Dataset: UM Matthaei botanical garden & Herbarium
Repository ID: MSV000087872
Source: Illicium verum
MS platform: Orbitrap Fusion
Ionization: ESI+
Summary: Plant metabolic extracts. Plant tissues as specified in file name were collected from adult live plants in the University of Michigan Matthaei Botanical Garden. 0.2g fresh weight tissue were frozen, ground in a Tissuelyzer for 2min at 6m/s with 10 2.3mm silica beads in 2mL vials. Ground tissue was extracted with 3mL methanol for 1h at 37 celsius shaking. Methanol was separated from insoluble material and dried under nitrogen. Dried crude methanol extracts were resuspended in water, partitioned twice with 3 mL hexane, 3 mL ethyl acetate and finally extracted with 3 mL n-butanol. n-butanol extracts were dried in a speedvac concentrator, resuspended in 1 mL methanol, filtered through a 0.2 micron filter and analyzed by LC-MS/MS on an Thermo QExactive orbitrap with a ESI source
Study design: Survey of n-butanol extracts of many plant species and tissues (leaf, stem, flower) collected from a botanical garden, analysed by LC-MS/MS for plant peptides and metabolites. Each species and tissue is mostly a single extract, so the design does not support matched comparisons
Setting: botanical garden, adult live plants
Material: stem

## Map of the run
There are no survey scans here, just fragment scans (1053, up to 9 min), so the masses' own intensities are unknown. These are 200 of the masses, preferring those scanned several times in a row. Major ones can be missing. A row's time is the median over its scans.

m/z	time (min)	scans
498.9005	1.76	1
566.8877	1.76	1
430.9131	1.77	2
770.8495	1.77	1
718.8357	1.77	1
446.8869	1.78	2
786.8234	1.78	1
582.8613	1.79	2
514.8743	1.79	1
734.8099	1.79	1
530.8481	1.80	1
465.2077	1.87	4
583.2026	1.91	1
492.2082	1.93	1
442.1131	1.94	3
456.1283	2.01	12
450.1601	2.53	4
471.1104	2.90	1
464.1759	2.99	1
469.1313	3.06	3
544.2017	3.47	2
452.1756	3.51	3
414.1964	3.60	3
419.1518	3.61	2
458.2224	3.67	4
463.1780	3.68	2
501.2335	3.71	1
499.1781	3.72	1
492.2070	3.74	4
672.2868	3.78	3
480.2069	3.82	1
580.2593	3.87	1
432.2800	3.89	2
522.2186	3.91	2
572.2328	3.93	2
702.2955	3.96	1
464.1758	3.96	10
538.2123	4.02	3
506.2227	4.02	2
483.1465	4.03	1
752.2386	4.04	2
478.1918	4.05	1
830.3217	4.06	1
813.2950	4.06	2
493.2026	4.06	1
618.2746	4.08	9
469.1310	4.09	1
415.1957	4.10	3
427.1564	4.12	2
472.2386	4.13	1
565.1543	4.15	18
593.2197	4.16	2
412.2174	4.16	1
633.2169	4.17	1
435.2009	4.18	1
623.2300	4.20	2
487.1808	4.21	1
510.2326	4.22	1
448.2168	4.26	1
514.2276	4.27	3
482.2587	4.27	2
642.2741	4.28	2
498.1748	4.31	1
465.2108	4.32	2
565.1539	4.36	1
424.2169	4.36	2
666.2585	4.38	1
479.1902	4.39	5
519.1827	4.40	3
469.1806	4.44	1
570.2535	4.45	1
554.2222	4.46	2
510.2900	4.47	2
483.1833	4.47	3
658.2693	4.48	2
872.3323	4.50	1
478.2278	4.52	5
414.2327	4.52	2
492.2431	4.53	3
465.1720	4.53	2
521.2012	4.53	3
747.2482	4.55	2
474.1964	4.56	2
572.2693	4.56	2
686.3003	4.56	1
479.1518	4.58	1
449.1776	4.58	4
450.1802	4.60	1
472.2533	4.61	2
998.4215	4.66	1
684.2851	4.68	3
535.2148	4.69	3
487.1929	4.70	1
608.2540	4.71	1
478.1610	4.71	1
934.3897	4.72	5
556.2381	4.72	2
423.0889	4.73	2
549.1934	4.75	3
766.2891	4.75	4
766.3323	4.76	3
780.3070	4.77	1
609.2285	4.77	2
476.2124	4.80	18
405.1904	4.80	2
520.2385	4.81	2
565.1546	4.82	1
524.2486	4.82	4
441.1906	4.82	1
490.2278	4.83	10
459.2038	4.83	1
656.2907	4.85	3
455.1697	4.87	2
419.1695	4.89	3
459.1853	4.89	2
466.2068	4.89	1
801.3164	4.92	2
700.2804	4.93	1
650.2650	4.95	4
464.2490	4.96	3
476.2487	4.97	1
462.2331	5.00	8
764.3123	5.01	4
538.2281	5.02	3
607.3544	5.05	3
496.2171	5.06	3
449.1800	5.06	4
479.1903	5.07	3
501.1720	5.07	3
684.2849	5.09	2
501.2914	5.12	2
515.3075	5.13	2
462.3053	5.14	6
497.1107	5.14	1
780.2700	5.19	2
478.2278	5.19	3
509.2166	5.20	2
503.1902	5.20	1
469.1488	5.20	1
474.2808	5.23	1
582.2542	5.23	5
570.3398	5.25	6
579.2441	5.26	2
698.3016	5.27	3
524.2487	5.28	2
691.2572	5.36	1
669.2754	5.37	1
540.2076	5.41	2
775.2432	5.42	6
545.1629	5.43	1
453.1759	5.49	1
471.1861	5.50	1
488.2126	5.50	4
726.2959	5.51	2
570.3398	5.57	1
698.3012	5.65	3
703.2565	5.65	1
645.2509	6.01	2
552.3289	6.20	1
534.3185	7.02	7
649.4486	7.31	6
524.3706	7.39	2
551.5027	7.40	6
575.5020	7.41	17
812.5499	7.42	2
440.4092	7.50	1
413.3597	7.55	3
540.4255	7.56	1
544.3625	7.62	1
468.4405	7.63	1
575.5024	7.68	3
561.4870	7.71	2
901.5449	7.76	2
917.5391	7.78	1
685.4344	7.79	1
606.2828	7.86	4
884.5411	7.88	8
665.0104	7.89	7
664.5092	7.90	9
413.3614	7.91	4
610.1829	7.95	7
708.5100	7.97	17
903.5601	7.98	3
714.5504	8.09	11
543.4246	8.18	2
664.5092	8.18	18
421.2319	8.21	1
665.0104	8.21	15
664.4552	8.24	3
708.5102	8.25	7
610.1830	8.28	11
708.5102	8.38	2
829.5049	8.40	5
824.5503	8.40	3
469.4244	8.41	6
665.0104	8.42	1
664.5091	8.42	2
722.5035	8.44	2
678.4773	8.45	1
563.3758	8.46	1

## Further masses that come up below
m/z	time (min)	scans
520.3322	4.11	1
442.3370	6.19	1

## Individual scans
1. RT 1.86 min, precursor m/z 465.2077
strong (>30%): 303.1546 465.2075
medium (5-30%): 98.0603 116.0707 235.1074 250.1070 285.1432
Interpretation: [M+H]+ of C19H32N2O11; a weak lead is COC1=C(NC(CCC(N)=O)COC2OC(CO)C(O)C(O)C2O)CC(O)(CO)CC1=O or something close to it. Estimated probability 0.51.
Peak assignments:
m/z 98.0603 C5H8NO+
m/z 116.0707 C5H10NO2+
m/z 235.1074 C12H15N2O3+
m/z 250.1070 C13H16NO4+
m/z 303.1546 C13H23N2O6+
m/z 465.2075 precursor
Chance of each structure for C19H32N2O11 [M+H]+:
COC1=C(NC(CCC(N)=O)COC2OC(CO)C(O)C(O)C2O)CC(O)(CO)CC1=O, p=0.26
COC1=C(NC(CCC(N)=O)COC2C(CO)OC(O)C(O)C2O)CC(O)(CO)CC1=O, p=0.13
other, p=0.61

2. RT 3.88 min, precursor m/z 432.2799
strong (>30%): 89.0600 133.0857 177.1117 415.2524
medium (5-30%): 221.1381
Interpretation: [M+NH4]+ of C18H38O10, probably Nonaethylene glycol, OCCOCCOCCOCCOCCOCCOCCOCCOCCO. Estimated probability 0.88. Likely class: Organooxygen compounds.
Peak assignments:
m/z 89.0600 C4H9O2+ (*CCOCCO)
m/z 133.0857 C6H13O3+ (*CCOCCOCCO)
m/z 177.1117 C8H17O4+ (*CCOCCOCCOCCO)
m/z 221.1381 C10H21O5+ (*CCOCCOCCOCCOCCO)
m/z 415.2524 C18H39O10+
Chance of each structure for C18H38O10 [M+NH4]+:
Nonaethylene glycol, OCCOCCOCCOCCOCCOCCOCCOCCOCCO, p=0.88
other, p=0.12

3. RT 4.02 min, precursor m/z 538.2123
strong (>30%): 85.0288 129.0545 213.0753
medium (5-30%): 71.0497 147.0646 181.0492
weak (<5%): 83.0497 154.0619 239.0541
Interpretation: [M+NH4]+ of C22H32O14; a weak lead is COC(=O)c1cc(OC)c(OC2OC(COC3OC(C)C(O)C(O)C3O)C(O)C(O)C2O)c(OC)c1 or something close to it. Estimated probability 0.52. Likely class: Tannins.
Peak assignments:
m/z 71.0497 C4H7O+
m/z 83.0497 C5H7O+
m/z 85.0288 C4H5O2+
m/z 129.0545 C6H9O3+
m/z 147.0646 C6H11O4+
m/z 181.0492 C9H9O4+
m/z 213.0753 C10H13O5+
m/z 239.0541 C11H11O6+
Chance of each structure for C22H32O14 [M+NH4]+:
COC(=O)c1cc(OC)c(OC2OC(COC3OC(C)C(O)C(O)C3O)C(O)C(O)C2O)c(OC)c1, p=0.28
COC(=O)c1cc(OC)c(OC2OC(CO)C(O)C(O)C2OC2OC(C)C(O)C(O)C2O)c(OC)c1 (in silico), p=0.04
other, p=0.68

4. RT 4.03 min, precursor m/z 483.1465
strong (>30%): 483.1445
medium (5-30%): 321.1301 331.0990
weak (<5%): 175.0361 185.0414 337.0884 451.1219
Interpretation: [M+Na]+ of C20H28O12; a weak lead is Methyl salicylate O-[rhamnosyl-(1->6)-glucoside], COC(=O)c1ccccc1OC1OC(COC2OC(C)C(O)C(O)C2O)C(O)C(O)C1O or something close to it. Estimated probability 0.51. Likely class: Organooxygen compounds. A better scan would help confirm this.
Peak assignments:
m/z 175.0361 C8H8NaO3+
m/z 185.0414 C6H10NaO5+
m/z 321.1301 C15H22NaO6+
m/z 331.0990 C12H20NaO9+
m/z 337.0884 C14H18NaO8+
m/z 451.1219 C19H24NaO11+
m/z 483.1445 precursor
Chance of each structure for C20H28O12 [M+Na]+:
Methyl salicylate O-[rhamnosyl-(1->6)-glucoside], COC(=O)c1ccccc1OC1OC(COC2OC(C)C(O)C(O)C2O)C(O)C(O)C1O, p=0.39
other, p=0.61

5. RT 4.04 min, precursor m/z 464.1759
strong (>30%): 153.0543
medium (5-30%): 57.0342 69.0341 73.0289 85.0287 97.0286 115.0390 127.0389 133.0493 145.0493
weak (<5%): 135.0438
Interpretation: C19H26O12, seen as [M+NH4]+. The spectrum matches Gaultherin, COC(=O)c1ccccc1OC1OC(COC2OCC(O)C(O)C2O)C(O)C(O)C1O (MSI level 2). Isomers are not excluded. Belongs to Organic oxygen compounds / Organooxygen compounds.
Peak assignments:
m/z 57.0342 C3H5O+
m/z 69.0341 C4H5O+
m/z 73.0289 C3H5O2+
m/z 85.0287 C4H5O2+
m/z 97.0286 C5H5O2+
m/z 115.0390 C5H7O3+
m/z 127.0389 C6H7O3+
m/z 133.0493 C5H9O4+
m/z 145.0493 C6H9O4+
m/z 153.0543 C8H9O3+

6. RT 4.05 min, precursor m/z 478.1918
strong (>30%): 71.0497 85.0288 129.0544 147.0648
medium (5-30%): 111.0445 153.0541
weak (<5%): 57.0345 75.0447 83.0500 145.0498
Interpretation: Appears at about the same time as scan 4, and together they fit one molecule, C20H28O12, as [M+Na]+ there and [M+NH4]+ here. From this scan alone: Level 2: C20H28O12 | [M+NH4]+ | O(C)C(=O)c1ccccc1OC1OC(CO)C(O)C(O)C1OC1OC(C)C(O)C(O)C1O Regioisomers cannot be ruled out by MS2. Class: Organic oxygen compounds > Organooxygen compounds.
Peak assignments:
m/z 71.0497 C4H7O+
m/z 75.0447 C3H7O2+
m/z 83.0500 C5H7O+
m/z 85.0288 C4H5O2+
m/z 111.0445 C6H7O2+
m/z 129.0544 C6H9O3+
m/z 145.0498 C6H9O4+
m/z 147.0648 C6H11O4+
m/z 153.0541 C8H9O3+

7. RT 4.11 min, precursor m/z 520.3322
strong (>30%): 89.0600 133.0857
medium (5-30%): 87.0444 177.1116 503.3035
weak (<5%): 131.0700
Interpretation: Putatively undecaethylene glycol (C22H46O12, [M+NH4]+): C(COCCOCCOCCOCCOCCOCCO)OCCOCCOCCOCCO. Compound class: Organic oxygen compounds / Organooxygen compounds.
Peak assignments:
m/z 87.0444 C4H7O2+
m/z 89.0600 C4H9O2+ (*CCOCCO)
m/z 131.0700 C6H11O3+
m/z 133.0857 C6H13O3+ (*CCOCCOCCO)
m/z 177.1116 C8H17O4+ (*CCOCCOCCOCCO)

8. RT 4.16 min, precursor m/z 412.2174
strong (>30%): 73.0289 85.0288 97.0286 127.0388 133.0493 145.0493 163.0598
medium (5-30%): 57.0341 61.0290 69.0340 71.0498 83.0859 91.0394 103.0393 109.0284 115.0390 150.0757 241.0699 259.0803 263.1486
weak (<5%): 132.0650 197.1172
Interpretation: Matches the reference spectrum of 3-Hexenylvicianoside. Formula C17H30O10, ion [M+NH4]+, structure CCC=CCCOC1OC(COC2OCC(O)C(O)C2O)C(O)C(O)C1O. No standard was run, so an isomer is possible. Compound class: Lipids and lipid-like molecules > Fatty Acyls.
Peak assignments:
m/z 57.0341 C3H5O+
m/z 61.0290 C2H5O2+
m/z 69.0340 C4H5O+
m/z 71.0498 C4H7O+
m/z 73.0289 C3H5O2+
m/z 83.0859 C6H11+
m/z 85.0288 C4H5O2+
m/z 91.0394 C3H7O3+
m/z 97.0286 C5H5O2+
m/z 103.0393 C4H7O3+
m/z 109.0284 C6H5O2+
m/z 115.0390 C5H7O3+
m/z 127.0388 C6H7O3+
m/z 133.0493 C5H9O4+
m/z 145.0493 C6H9O4+
m/z 150.0757 C5H12NO4+
m/z 163.0598 C6H11O5+
m/z 197.1172 C11H17O3+
m/z 263.1486 C12H23O6+

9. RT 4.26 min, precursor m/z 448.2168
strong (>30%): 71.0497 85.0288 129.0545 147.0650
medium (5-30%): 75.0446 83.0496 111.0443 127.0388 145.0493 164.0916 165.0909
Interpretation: [M+NH4]+ of C20H30O10; a weak lead is CC1OC(OC2C(O)C(CO)OC(OCCc3ccccc3)C2O)C(O)C(O)C1O or something close to it. Estimated probability 0.52. Likely class: Organooxygen compounds.
Peak assignments:
m/z 71.0497 C4H7O+
m/z 75.0446 C3H7O2+
m/z 83.0496 C5H7O+
m/z 85.0288 C4H5O2+
m/z 111.0443 C6H7O2+
m/z 127.0388 C6H7O3+
m/z 129.0545 C6H9O3+
m/z 145.0493 C6H9O4+
m/z 147.0650 C6H11O4+
m/z 164.0916 C6H14NO4+
m/z 165.0909 C10H13O2+

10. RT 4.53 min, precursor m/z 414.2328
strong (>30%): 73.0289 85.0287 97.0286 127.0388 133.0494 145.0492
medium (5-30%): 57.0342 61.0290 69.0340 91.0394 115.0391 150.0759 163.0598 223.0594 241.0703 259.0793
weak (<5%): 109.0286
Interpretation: [M+NH4]+ of C17H32O10; a weak lead is hexyl 6-O-pentopyranosylhexopyranoside, CCCCCCOC1OC(COC2OCC(O)C(O)C2O)C(O)C(O)C1O or something close to it. Estimated probability 0.53. Likely class: Fatty Acyls.
Peak assignments:
m/z 57.0342 C3H5O+
m/z 61.0290 C2H5O2+
m/z 69.0340 C4H5O+
m/z 73.0289 C3H5O2+
m/z 85.0287 C4H5O2+
m/z 91.0394 C3H7O3+
m/z 97.0286 C5H5O2+
m/z 109.0286 C6H5O2+
m/z 115.0391 C5H7O3+
m/z 127.0388 C6H7O3+
m/z 133.0494 C5H9O4+
m/z 145.0492 C6H9O4+
m/z 150.0759 C5H12NO4+
m/z 163.0598 C6H11O5+
m/z 223.0594 C11H11O5+
Chance of each structure for C17H32O10 [M+NH4]+:
hexyl 6-O-pentopyranosylhexopyranoside, CCCCCCOC1OC(COC2OCC(O)C(O)C2O)C(O)C(O)C1O, p=0.42
1-Hexanol arabinosylglucoside, CCCCCCOC1OC(COC2OC(CO)C(O)C2O)C(O)C(O)C1O, p=0.09
other, p=0.49

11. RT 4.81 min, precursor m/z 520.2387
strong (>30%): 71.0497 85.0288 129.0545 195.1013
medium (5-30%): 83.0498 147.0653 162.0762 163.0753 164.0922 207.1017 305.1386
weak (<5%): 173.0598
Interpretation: [M+NH4]+ of C23H34O12; a weak lead is C=CCc1cc(OC)c(OC2OC(COC3OC(C)C(O)C(O)C3O)C(O)C(O)C2O)c(OC)c1 or something close to it. Estimated probability 0.52. Likely class: Organooxygen compounds.
Peak assignments:
m/z 71.0497 C4H7O+
m/z 83.0498 C5H7O+
m/z 85.0288 C4H5O2+
m/z 129.0545 C6H9O3+
m/z 147.0653 C6H11O4+
m/z 162.0762 C6H12NO4+
m/z 163.0753 C10H11O2+
m/z 164.0922 C6H14NO4+
m/z 173.0598 C11H9O2+
m/z 195.1013 C11H15O3+
m/z 207.1017 C12H15O3+
Chance of each structure for C23H34O12 [M+NH4]+:
C=CCc1cc(OC)c(OC2OC(COC3OC(C)C(O)C(O)C3O)C(O)C(O)C2O)c(OC)c1, p=0.38
other, p=0.62

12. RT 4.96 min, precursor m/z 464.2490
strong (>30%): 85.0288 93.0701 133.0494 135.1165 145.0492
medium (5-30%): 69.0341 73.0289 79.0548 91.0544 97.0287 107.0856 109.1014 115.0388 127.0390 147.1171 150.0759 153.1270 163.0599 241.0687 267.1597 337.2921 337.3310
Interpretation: Level 3: C21H34O10 | [M+NH4]+ | CC1(C)C2CC=C(COC3OC(COC4OCC(O)(CO)C4O)C(O)C(O)C3O)C1C2 or isomer Alternative with the same formula: [(1S,5R)-6,6-Dimethylbicyclo[3.1.1]hept-2-en-2-yl]methyl 6-O-alpha-L-arabinopyranosyl-beta-D-glucopyranoside (CC1(C)C2CC=C(COC3OC(COC4OCC(O)C(O)C4O)C(O)C(O)C3O)C1C2). Belongs to Lipids and lipid-like molecules > Prenol lipids.
Peak assignments:
m/z 69.0341 C4H5O+
m/z 79.0548 C6H7+
m/z 85.0288 C4H5O2+
m/z 93.0701 C7H9+
m/z 97.0287 C5H5O2+
m/z 107.0856 C8H11+
m/z 115.0388 C5H7O3+
m/z 127.0390 C6H7O3+
m/z 133.0494 C5H9O4+
m/z 135.1165 C10H15+
m/z 145.0492 C6H9O4+
m/z 147.1171 C11H15+
m/z 150.0759 C5H12NO4+
m/z 153.1270 C10H17O+
m/z 163.0599 C6H11O5+
m/z 267.1597 C15H23O4+

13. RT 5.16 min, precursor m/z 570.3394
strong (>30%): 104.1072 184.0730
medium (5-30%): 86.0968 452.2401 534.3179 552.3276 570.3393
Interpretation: A weak lead: LPC 18:1;O3, C26H52NO10P, [M+H]+. Estimated probability 0.95.
Peak assignments:
m/z 86.0968 C5H12N+
m/z 104.1072 C5H14NO+
m/z 184.0730 C5H15NO4P+
m/z 452.2401 C20H39NO8P+
m/z 534.3179 C26H49NO8P+
m/z 552.3276 C26H51NO9P+
m/z 570.3393 precursor

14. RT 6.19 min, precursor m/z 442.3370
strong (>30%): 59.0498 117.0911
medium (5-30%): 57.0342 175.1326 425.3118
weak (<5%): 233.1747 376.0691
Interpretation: [M+NH4]+ of C21H44O8, probably PPG (7), CC(O)COC(C)COC(C)COC(C)COC(C)COC(C)COC(C)CO. Estimated probability 0.86. Likely class: Organooxygen compounds.
Peak assignments:
m/z 57.0342 C3H5O+
m/z 59.0498 C3H7O+
m/z 117.0911 C6H13O2+
m/z 175.1326 C9H19O3+
m/z 233.1747 C12H25O4+
m/z 425.3118 C21H45O8+
Chance of each structure for C21H44O8 [M+NH4]+:
PPG (7), CC(O)COC(C)COC(C)COC(C)COC(C)COC(C)COC(C)CO, p=0.86
CC(O)COCC(C)OCC(C)OCC(C)OCC(C)OCC(C)OCC(C)O, p=0.03
other, p=0.11

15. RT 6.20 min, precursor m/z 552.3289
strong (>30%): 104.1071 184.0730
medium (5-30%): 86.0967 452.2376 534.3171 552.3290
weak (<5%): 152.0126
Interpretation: A weak lead: LPC 18:2;O2, C26H50NO9P, [M+H]+. Estimated probability 0.90.
Peak assignments:
m/z 86.0967 C5H12N+
m/z 104.1071 C5H14NO+
m/z 184.0730 C5H15NO4P+
m/z 534.3171 C26H49NO8P+
m/z 552.3290 precursor

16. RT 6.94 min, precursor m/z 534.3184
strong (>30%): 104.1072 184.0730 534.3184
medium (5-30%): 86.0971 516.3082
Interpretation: Likely the lipid PC 18:2 (C26H48NO8P, [M+H]+). Estimated probability 0.88.
Peak assignments:
m/z 86.0971 C5H12N+
m/z 104.1072 C5H14NO+
m/z 184.0730 C5H15NO4P+
m/z 516.3082 C26H47NO7P+
m/z 534.3184 precursor

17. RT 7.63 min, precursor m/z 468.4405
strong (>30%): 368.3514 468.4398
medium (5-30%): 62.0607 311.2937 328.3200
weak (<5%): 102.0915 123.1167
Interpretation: [M+H]+ of C29H57NO3; probably CCCCCCCCCCCCCCCCCC(=O)OCCN1C(C)(C)CC(O)CC1(C)C or a near isomer. Estimated probability 0.71. Likely class: Fatty Acyls.
Peak assignments:
m/z 62.0607 C2H8NO+
m/z 102.0915 C5H12NO+
m/z 123.1167 C9H15+
m/z 311.2937 C20H39O2+
m/z 328.3200 C20H42NO2+
m/z 368.3514 C23H46NO2+
m/z 468.4398 precursor

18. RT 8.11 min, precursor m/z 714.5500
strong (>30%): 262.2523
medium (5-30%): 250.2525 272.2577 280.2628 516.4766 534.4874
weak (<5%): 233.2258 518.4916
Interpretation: A weak lead: HexCer 34:2;O3, C40H75NO9, [M+H]+. Estimated probability 0.63.
Peak assignments:
m/z 233.2258 C17H29+
m/z 250.2525 C17H32N+
m/z 262.2523 C18H32N+
m/z 272.2577 C16H34NO2+
m/z 280.2628 C18H34NO+
m/z 516.4766 C34H62NO2+
m/z 518.4916 C34H64NO2+
m/z 534.4874 C34H64NO3+

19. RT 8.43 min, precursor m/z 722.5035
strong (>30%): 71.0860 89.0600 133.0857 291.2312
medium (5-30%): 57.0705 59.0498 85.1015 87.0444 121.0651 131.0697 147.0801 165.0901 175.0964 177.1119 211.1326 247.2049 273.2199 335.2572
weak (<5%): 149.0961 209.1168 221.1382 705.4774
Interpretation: [M+NH4]+ of C37H68O12; a weak lead is CCCCCCCCCc1ccc(OCCOCCOCCOCCOCCOCCOCCOCCOCCOCCOCCO)cc1 or something close to it. Estimated probability 0.52. Likely class: Phenol ethers.
Peak assignments:
m/z 57.0705 C4H9+
m/z 59.0498 C3H7O+
m/z 71.0860 C5H11+
m/z 85.1015 C6H13+
m/z 87.0444 C4H7O2+
m/z 89.0600 C4H9O2+
m/z 121.0651 C8H9O+
m/z 131.0697 C6H11O3+
m/z 133.0857 C6H13O3+
m/z 147.0801 C10H11O+
m/z 149.0961 C10H13O+
m/z 165.0901 C10H13O2+
m/z 175.0964 C8H15O4+
m/z 177.1119 C8H17O4+
m/z 209.1168 C12H17O3+
m/z 211.1326 C12H19O3+
m/z 221.1382 C10H21O5+
m/z 247.2049 C17H27O+
m/z 291.2312 C19H31O2+
m/z 335.2572 C21H35O3+
m/z 705.4774 C37H69O12+
Chance of each structure for C37H68O12 [M+NH4]+:
CCCCCCCCCc1ccc(OCCOCCOCCOCCOCCOCCOCCOCCOCCOCCOCCO)cc1, p=0.37
CCCCCCC(C)(C)c1ccc(OCCOCCOCCOCCOCCOCCOCCOCCOCCOCCOCCO)cc1, p=0.11
CCC(C)CCC(CC)c1ccc(OCCOCCOCCOCCOCCOCCOCCOCCOCCOCCOCCO)cc1, p=0.06
other, p=0.46

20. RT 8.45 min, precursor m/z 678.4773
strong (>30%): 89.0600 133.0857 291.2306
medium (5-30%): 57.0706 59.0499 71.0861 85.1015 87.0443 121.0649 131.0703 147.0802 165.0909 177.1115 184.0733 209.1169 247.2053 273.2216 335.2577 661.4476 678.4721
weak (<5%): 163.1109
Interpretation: [M+NH4]+ of C35H64O11; a weak lead is CCCCCCCCCc1ccc(OCCOCCOCCOCCOCCOCCOCCOCCOCCOCCO)cc1 or something close to it. Estimated probability 0.52.
Peak assignments:
m/z 57.0706 C4H9+
m/z 59.0499 C3H7O+
m/z 71.0861 C5H11+
m/z 85.1015 C6H13+
m/z 87.0443 C4H7O2+
m/z 89.0600 C4H9O2+
m/z 121.0649 C8H9O+
m/z 131.0703 C6H11O3+
m/z 133.0857 C6H13O3+
m/z 147.0802 C10H11O+
m/z 163.1109 C11H15O+
m/z 165.0909 C10H13O2+
m/z 177.1115 C8H17O4+
m/z 209.1169 C12H17O3+
m/z 247.2053 C17H27O+
m/z 273.2216 C19H29O+
m/z 335.2577 C21H35O3+
m/z 678.4721 precursor
Chance of each structure for C35H64O11 [M+NH4]+:
CCCCCCCCCc1ccc(OCCOCCOCCOCCOCCOCCOCCOCCOCCOCCO)cc1, p=0.18
CCCCCCC(C)(C)c1ccc(OCCOCCOCCOCCOCCOCCOCCOCCOCCOCCO)cc1, p=0.14
CC(C)CC(C)CC(C)c1ccc(OCCOCCOCCOCCOCCOCCOCCOCCOCCOCCO)cc1, p=0.06
other, p=0.62

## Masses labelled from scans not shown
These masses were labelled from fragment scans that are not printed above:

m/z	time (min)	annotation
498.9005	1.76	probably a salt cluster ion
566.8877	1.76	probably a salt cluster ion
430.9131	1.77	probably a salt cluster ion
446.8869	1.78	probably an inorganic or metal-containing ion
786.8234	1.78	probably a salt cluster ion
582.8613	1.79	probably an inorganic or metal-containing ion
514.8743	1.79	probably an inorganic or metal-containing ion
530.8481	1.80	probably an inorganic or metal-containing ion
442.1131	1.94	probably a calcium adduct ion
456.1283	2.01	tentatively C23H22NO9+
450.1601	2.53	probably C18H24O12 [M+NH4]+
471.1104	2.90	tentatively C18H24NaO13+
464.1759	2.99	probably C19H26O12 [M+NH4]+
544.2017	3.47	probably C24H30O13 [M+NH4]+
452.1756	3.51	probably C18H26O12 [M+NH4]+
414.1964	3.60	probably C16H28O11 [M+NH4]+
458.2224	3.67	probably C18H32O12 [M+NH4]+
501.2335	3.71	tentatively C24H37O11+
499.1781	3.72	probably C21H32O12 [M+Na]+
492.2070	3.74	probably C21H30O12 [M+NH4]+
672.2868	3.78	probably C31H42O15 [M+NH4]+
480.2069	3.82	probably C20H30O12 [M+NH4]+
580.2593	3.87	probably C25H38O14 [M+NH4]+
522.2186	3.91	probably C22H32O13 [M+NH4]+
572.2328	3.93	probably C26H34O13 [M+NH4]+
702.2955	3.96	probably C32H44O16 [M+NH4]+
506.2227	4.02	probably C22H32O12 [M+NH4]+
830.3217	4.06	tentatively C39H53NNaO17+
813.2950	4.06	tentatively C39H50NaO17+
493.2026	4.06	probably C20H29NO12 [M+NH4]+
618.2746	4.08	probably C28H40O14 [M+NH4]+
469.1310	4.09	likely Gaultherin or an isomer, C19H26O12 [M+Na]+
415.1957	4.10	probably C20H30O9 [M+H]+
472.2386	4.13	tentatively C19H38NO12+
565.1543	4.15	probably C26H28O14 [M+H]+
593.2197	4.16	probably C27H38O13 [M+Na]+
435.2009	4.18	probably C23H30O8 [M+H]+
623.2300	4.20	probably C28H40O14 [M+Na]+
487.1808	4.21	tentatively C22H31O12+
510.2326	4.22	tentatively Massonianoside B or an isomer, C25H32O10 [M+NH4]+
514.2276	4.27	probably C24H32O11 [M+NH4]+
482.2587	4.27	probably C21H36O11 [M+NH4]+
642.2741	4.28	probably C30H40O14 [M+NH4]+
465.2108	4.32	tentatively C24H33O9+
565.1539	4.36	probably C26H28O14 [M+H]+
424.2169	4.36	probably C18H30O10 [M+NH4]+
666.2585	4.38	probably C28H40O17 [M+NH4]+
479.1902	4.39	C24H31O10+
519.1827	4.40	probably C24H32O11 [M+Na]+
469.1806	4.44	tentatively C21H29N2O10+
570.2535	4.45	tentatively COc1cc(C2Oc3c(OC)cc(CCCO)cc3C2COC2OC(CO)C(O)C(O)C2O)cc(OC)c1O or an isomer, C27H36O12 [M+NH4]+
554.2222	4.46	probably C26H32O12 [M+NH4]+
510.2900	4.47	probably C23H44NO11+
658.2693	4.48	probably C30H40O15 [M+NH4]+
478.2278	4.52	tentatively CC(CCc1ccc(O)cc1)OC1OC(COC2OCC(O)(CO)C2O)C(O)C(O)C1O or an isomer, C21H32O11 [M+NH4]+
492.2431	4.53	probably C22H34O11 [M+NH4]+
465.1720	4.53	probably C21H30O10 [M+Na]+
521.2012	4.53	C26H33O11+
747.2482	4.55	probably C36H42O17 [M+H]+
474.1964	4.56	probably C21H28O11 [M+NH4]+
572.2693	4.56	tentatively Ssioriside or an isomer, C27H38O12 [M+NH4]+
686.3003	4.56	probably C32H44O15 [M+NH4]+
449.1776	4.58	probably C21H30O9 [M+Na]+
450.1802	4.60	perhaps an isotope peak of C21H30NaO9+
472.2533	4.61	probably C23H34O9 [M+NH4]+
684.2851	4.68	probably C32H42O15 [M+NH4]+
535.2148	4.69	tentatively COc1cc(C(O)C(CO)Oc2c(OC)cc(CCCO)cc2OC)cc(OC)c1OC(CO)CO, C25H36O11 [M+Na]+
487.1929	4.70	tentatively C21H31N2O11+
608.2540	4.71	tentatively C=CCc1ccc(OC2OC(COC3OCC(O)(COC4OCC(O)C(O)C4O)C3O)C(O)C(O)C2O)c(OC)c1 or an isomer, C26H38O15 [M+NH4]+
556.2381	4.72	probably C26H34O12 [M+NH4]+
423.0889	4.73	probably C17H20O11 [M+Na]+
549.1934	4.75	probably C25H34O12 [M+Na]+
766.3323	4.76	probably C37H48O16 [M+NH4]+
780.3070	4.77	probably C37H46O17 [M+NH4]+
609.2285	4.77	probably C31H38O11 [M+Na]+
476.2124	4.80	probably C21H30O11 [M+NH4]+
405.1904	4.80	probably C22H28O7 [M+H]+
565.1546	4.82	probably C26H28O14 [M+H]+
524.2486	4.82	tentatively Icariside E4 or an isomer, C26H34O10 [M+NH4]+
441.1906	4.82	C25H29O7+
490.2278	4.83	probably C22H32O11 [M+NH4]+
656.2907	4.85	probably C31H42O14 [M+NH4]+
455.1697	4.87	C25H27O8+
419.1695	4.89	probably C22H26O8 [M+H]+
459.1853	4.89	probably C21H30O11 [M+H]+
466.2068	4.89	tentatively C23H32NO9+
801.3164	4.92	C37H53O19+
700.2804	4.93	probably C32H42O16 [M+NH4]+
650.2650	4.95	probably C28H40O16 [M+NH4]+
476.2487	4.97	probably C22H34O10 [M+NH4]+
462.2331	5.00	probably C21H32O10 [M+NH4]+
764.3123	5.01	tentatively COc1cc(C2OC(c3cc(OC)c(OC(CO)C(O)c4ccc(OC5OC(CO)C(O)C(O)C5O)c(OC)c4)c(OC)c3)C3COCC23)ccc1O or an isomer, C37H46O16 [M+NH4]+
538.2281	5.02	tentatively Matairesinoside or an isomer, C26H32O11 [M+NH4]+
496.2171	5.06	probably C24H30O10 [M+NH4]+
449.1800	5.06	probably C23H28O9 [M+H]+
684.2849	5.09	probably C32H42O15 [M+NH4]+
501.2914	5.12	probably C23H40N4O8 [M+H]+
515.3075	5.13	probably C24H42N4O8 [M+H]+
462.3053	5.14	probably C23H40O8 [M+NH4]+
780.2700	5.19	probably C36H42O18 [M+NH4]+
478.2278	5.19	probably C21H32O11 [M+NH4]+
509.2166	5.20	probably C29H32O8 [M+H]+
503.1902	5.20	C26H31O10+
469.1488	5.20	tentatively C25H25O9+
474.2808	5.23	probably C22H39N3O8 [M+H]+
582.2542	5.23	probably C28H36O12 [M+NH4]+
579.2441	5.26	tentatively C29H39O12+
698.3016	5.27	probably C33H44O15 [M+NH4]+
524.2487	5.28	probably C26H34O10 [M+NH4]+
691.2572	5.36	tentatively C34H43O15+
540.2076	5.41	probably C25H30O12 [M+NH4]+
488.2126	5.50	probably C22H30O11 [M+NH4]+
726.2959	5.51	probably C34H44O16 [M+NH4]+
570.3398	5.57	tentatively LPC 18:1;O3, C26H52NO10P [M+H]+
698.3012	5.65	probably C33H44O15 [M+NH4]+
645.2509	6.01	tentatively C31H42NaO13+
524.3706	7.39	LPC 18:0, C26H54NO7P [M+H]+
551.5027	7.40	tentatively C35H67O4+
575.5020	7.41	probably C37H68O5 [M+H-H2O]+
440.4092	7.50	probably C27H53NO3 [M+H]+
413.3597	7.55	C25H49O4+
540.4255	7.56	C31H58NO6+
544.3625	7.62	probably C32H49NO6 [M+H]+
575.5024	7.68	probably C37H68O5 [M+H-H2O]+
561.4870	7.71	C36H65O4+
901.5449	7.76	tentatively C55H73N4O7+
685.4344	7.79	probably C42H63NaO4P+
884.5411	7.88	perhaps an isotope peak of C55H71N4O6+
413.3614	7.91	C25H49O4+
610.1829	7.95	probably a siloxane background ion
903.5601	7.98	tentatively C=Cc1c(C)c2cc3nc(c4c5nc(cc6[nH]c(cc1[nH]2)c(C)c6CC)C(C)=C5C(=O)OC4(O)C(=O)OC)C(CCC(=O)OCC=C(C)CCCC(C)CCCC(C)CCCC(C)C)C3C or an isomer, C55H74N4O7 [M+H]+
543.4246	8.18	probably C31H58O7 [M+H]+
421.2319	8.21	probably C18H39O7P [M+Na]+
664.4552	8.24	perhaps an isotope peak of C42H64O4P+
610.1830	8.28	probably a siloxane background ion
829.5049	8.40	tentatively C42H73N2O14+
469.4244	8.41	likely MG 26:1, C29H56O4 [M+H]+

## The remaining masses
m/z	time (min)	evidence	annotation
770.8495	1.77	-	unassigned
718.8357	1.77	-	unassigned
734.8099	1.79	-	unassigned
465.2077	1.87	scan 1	tentatively COC1=C(NC(CCC(N)=O)COC2OC(CO)C(O)C(O)C2O)CC(O)(CO)CC1=O or an isomer, C19H32N2O11 [M+H]+
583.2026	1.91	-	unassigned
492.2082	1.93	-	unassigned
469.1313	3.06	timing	probably [M+Na]+ of the molecule that gives 464.1759 (C19H26O12)
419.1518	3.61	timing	probably [M+Na]+ of the molecule that gives 414.1964 (C16H28O11)
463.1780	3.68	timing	probably [M+Na]+ of the molecule that gives 458.2224 (C18H32O12)
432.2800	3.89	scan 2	likely Nonaethylene glycol, C18H38O10 [M+NH4]+, usually a lab contaminant
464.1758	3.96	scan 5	putatively Gaultherin or an isomer, C19H26O12 [M+NH4]+
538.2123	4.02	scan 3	tentatively COC(=O)c1cc(OC)c(OC2OC(COC3OC(C)C(O)C(O)C3O)C(O)C(O)C2O)c(OC)c1 or an isomer, C22H32O14 [M+NH4]+
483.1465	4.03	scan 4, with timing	tentatively Methyl salicylate O-[rhamnosyl-(1->6)-glucoside] or an isomer, C20H28O12 [M+Na]+, though it may just be [M+Na]+ of the molecule that gives 478.1918 (C20H28O12)
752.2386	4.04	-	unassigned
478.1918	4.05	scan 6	putatively COC(=O)c1ccccc1OC1OC(CO)C(O)C(O)C1OC1OC(C)C(O)C(O)C1O or an isomer, C20H28O12 [M+NH4]+
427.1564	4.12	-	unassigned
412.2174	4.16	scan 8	putatively 3-Hexenylvicianoside or an isomer, C17H30O10 [M+NH4]+
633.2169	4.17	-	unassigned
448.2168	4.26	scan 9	tentatively CC1OC(OC2C(O)C(CO)OC(OCCc3ccccc3)C2O)C(O)C(O)C1O or an isomer, C20H30O10 [M+NH4]+
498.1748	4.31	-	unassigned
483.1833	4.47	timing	probably [M+Na]+ of the molecule that gives 478.2278 (C21H32O11)
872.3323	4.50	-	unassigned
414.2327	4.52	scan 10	tentatively hexyl 6-O-pentopyranosylhexopyranoside or an isomer, C17H32O10 [M+NH4]+
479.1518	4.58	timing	probably [M+Na]+ of the molecule that gives 474.1964 (C21H28O11)
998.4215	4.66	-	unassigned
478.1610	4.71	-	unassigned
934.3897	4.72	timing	probably [2M+NH4]+ of the molecule that gives 476.2124 (C21H30O11)
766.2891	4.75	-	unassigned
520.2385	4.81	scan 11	tentatively C=CCc1cc(OC)c(OC2OC(COC3OC(C)C(O)C(O)C3O)C(O)C(O)C2O)c(OC)c1 or an isomer, C23H34O12 [M+NH4]+
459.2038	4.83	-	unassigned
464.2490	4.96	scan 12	tentatively CC1(C)C2CC=C(COC3OC(COC4OCC(O)(CO)C4O)C(O)C(O)C3O)C1C2 or an isomer, C21H34O10 [M+NH4]+
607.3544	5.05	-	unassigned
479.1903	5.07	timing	probably [M+H]+ of the molecule that gives 496.2171 (C24H30O10)
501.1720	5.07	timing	probably [M+Na]+ of the molecule that gives 496.2171 (C24H30O10)
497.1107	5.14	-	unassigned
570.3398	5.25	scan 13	tentatively LPC 18:1;O3, C26H52NO10P [M+H]+
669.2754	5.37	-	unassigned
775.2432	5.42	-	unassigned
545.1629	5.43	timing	probably [M+Na]+ of the molecule that gives 540.2076 (C25H30O12)
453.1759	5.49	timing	probably [M+H-H2O]+ of the molecule that gives 488.2126 (C22H30O11)
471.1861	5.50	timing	probably [M+H]+ of the molecule that gives 488.2126 (C22H30O11)
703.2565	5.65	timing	probably [M+Na]+ of the molecule that gives 698.3012 (C33H44O15)
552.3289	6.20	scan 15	tentatively LPC 18:2;O2, C26H50NO9P [M+H]+
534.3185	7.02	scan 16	likely PC 18:2, C26H48NO8P [M+H]+
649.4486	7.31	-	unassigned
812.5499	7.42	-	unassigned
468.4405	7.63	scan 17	likely CCCCCCCCCCCCCCCCCC(=O)OCCN1C(C)(C)CC(O)CC1(C)C or an isomer, C29H57NO3 [M+H]+, usually a lab contaminant
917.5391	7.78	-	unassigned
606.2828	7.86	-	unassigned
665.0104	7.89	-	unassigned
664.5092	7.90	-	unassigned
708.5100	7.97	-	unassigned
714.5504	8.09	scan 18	tentatively HexCer 34:2;O3, C40H75NO9 [M+H]+
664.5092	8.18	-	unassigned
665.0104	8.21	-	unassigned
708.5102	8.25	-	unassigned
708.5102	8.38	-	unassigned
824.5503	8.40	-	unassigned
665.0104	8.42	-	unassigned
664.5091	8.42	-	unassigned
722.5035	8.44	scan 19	tentatively CCCCCCCCCc1ccc(OCCOCCOCCOCCOCCOCCOCCOCCOCCOCCOCCO)cc1 or an isomer, C37H68O12 [M+NH4]+, usually a lab contaminant
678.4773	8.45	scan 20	tentatively CCCCCCCCCc1ccc(OCCOCCOCCOCCOCCOCCOCCOCCOCCOCCO)cc1 or an isomer, C35H64O11 [M+NH4]+, usually a lab contaminant
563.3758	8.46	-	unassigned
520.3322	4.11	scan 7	putatively undecaethylene glycol, C22H46O12 [M+NH4]+, usually a lab contaminant
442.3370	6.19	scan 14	likely PPG (7), C21H44O8 [M+NH4]+, usually a lab contaminant

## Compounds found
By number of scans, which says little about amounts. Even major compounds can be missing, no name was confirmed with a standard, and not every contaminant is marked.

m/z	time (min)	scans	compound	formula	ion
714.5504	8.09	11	tentatively HexCer 34:2;O3	C40H75NO9	[M+H]+
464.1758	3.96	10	putatively Gaultherin or an isomer	C19H26O12	[M+NH4]+
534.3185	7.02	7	likely PC 18:2	C26H48NO8P	[M+H]+
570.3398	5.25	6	tentatively LPC 18:1;O3	C26H52NO10P	[M+H]+
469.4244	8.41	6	likely MG 26:1	C29H56O4	[M+H]+
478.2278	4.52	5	tentatively CC(CCc1ccc(O)cc1)OC1OC(COC2OCC(O)(CO)C2O)C(O)C(O)C1O or an isomer	C21H32O11	[M+NH4]+
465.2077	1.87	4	tentatively COC1=C(NC(CCC(N)=O)COC2OC(CO)C(O)C(O)C2O)CC(O)(CO)CC1=O or an isomer	C19H32N2O11	[M+H]+
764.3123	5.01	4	tentatively COc1cc(C2OC(c3cc(OC)c(OC(CO)C(O)c4ccc(OC5OC(CO)C(O)C(O)C5O)c(OC)c4)c(OC)c3)C3COCC23)ccc1O or an isomer	C37H46O16	[M+NH4]+
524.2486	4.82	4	tentatively Icariside E4 or an isomer	C26H34O10	[M+NH4]+
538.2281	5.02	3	tentatively Matairesinoside or an isomer	C26H32O11	[M+NH4]+
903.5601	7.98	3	tentatively C=Cc1c(C)c2cc3nc(c4c5nc(cc6[nH]c(cc1[nH]2)c(C)c6CC)C(C)=C5C(=O)OC4(O)C(=O)OC)C(CCC(=O)OCC=C(C)CCCC(C)CCCC(C)CCCC(C)C)C3C or an isomer	C55H74N4O7	[M+H]+
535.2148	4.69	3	tentatively COc1cc(C(O)C(CO)Oc2c(OC)cc(CCCO)cc2OC)cc(OC)c1OC(CO)CO	C25H36O11	[M+Na]+
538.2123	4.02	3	tentatively COC(=O)c1cc(OC)c(OC2OC(COC3OC(C)C(O)C(O)C3O)C(O)C(O)C2O)c(OC)c1 or an isomer	C22H32O14	[M+NH4]+
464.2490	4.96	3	tentatively CC1(C)C2CC=C(COC3OC(COC4OCC(O)(CO)C4O)C(O)C(O)C3O)C1C2 or an isomer	C21H34O10	[M+NH4]+
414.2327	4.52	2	tentatively hexyl 6-O-pentopyranosylhexopyranoside or an isomer	C17H32O10	[M+NH4]+
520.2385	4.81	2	tentatively C=CCc1cc(OC)c(OC2OC(COC3OC(C)C(O)C(O)C3O)C(O)C(O)C2O)c(OC)c1 or an isomer	C23H34O12	[M+NH4]+
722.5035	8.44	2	tentatively CCCCCCCCCc1ccc(OCCOCCOCCOCCOCCOCCOCCOCCOCCOCCOCCO)cc1 or an isomer, usually a lab contaminant	C37H68O12	[M+NH4]+
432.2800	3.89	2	likely Nonaethylene glycol, usually a lab contaminant	C18H38O10	[M+NH4]+
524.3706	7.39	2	LPC 18:0	C26H54NO7P	[M+H]+
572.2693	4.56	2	tentatively Ssioriside or an isomer	C27H38O12	[M+NH4]+
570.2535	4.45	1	tentatively COc1cc(C2Oc3c(OC)cc(CCCO)cc3C2COC2OC(CO)C(O)C(O)C2O)cc(OC)c1O or an isomer	C27H36O12	[M+NH4]+
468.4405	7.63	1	likely CCCCCCCCCCCCCCCCCC(=O)OCCN1C(C)(C)CC(O)CC1(C)C or an isomer, usually a lab contaminant	C29H57NO3	[M+H]+
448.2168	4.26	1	tentatively CC1OC(OC2C(O)C(CO)OC(OCCc3ccccc3)C2O)C(O)C(O)C1O or an isomer	C20H30O10	[M+NH4]+
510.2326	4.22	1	tentatively Massonianoside B or an isomer	C25H32O10	[M+NH4]+
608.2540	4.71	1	tentatively C=CCc1ccc(OC2OC(COC3OCC(O)(COC4OCC(O)C(O)C4O)C3O)C(O)C(O)C2O)c(OC)c1 or an isomer	C26H38O15	[M+NH4]+
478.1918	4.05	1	putatively COC(=O)c1ccccc1OC1OC(CO)C(O)C(O)C1OC1OC(C)C(O)C(O)C1O or an isomer	C20H28O12	[M+NH4]+
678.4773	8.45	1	tentatively CCCCCCCCCc1ccc(OCCOCCOCCOCCOCCOCCOCCOCCOCCOCCO)cc1 or an isomer, usually a lab contaminant	C35H64O11	[M+NH4]+
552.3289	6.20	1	tentatively LPC 18:2;O2	C26H50NO9P	[M+H]+
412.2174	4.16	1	putatively 3-Hexenylvicianoside or an isomer	C17H30O10	[M+NH4]+
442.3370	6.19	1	likely PPG (7), usually a lab contaminant	C21H44O8	[M+NH4]+
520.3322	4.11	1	putatively undecaethylene glycol, usually a lab contaminant	C22H46O12	[M+NH4]+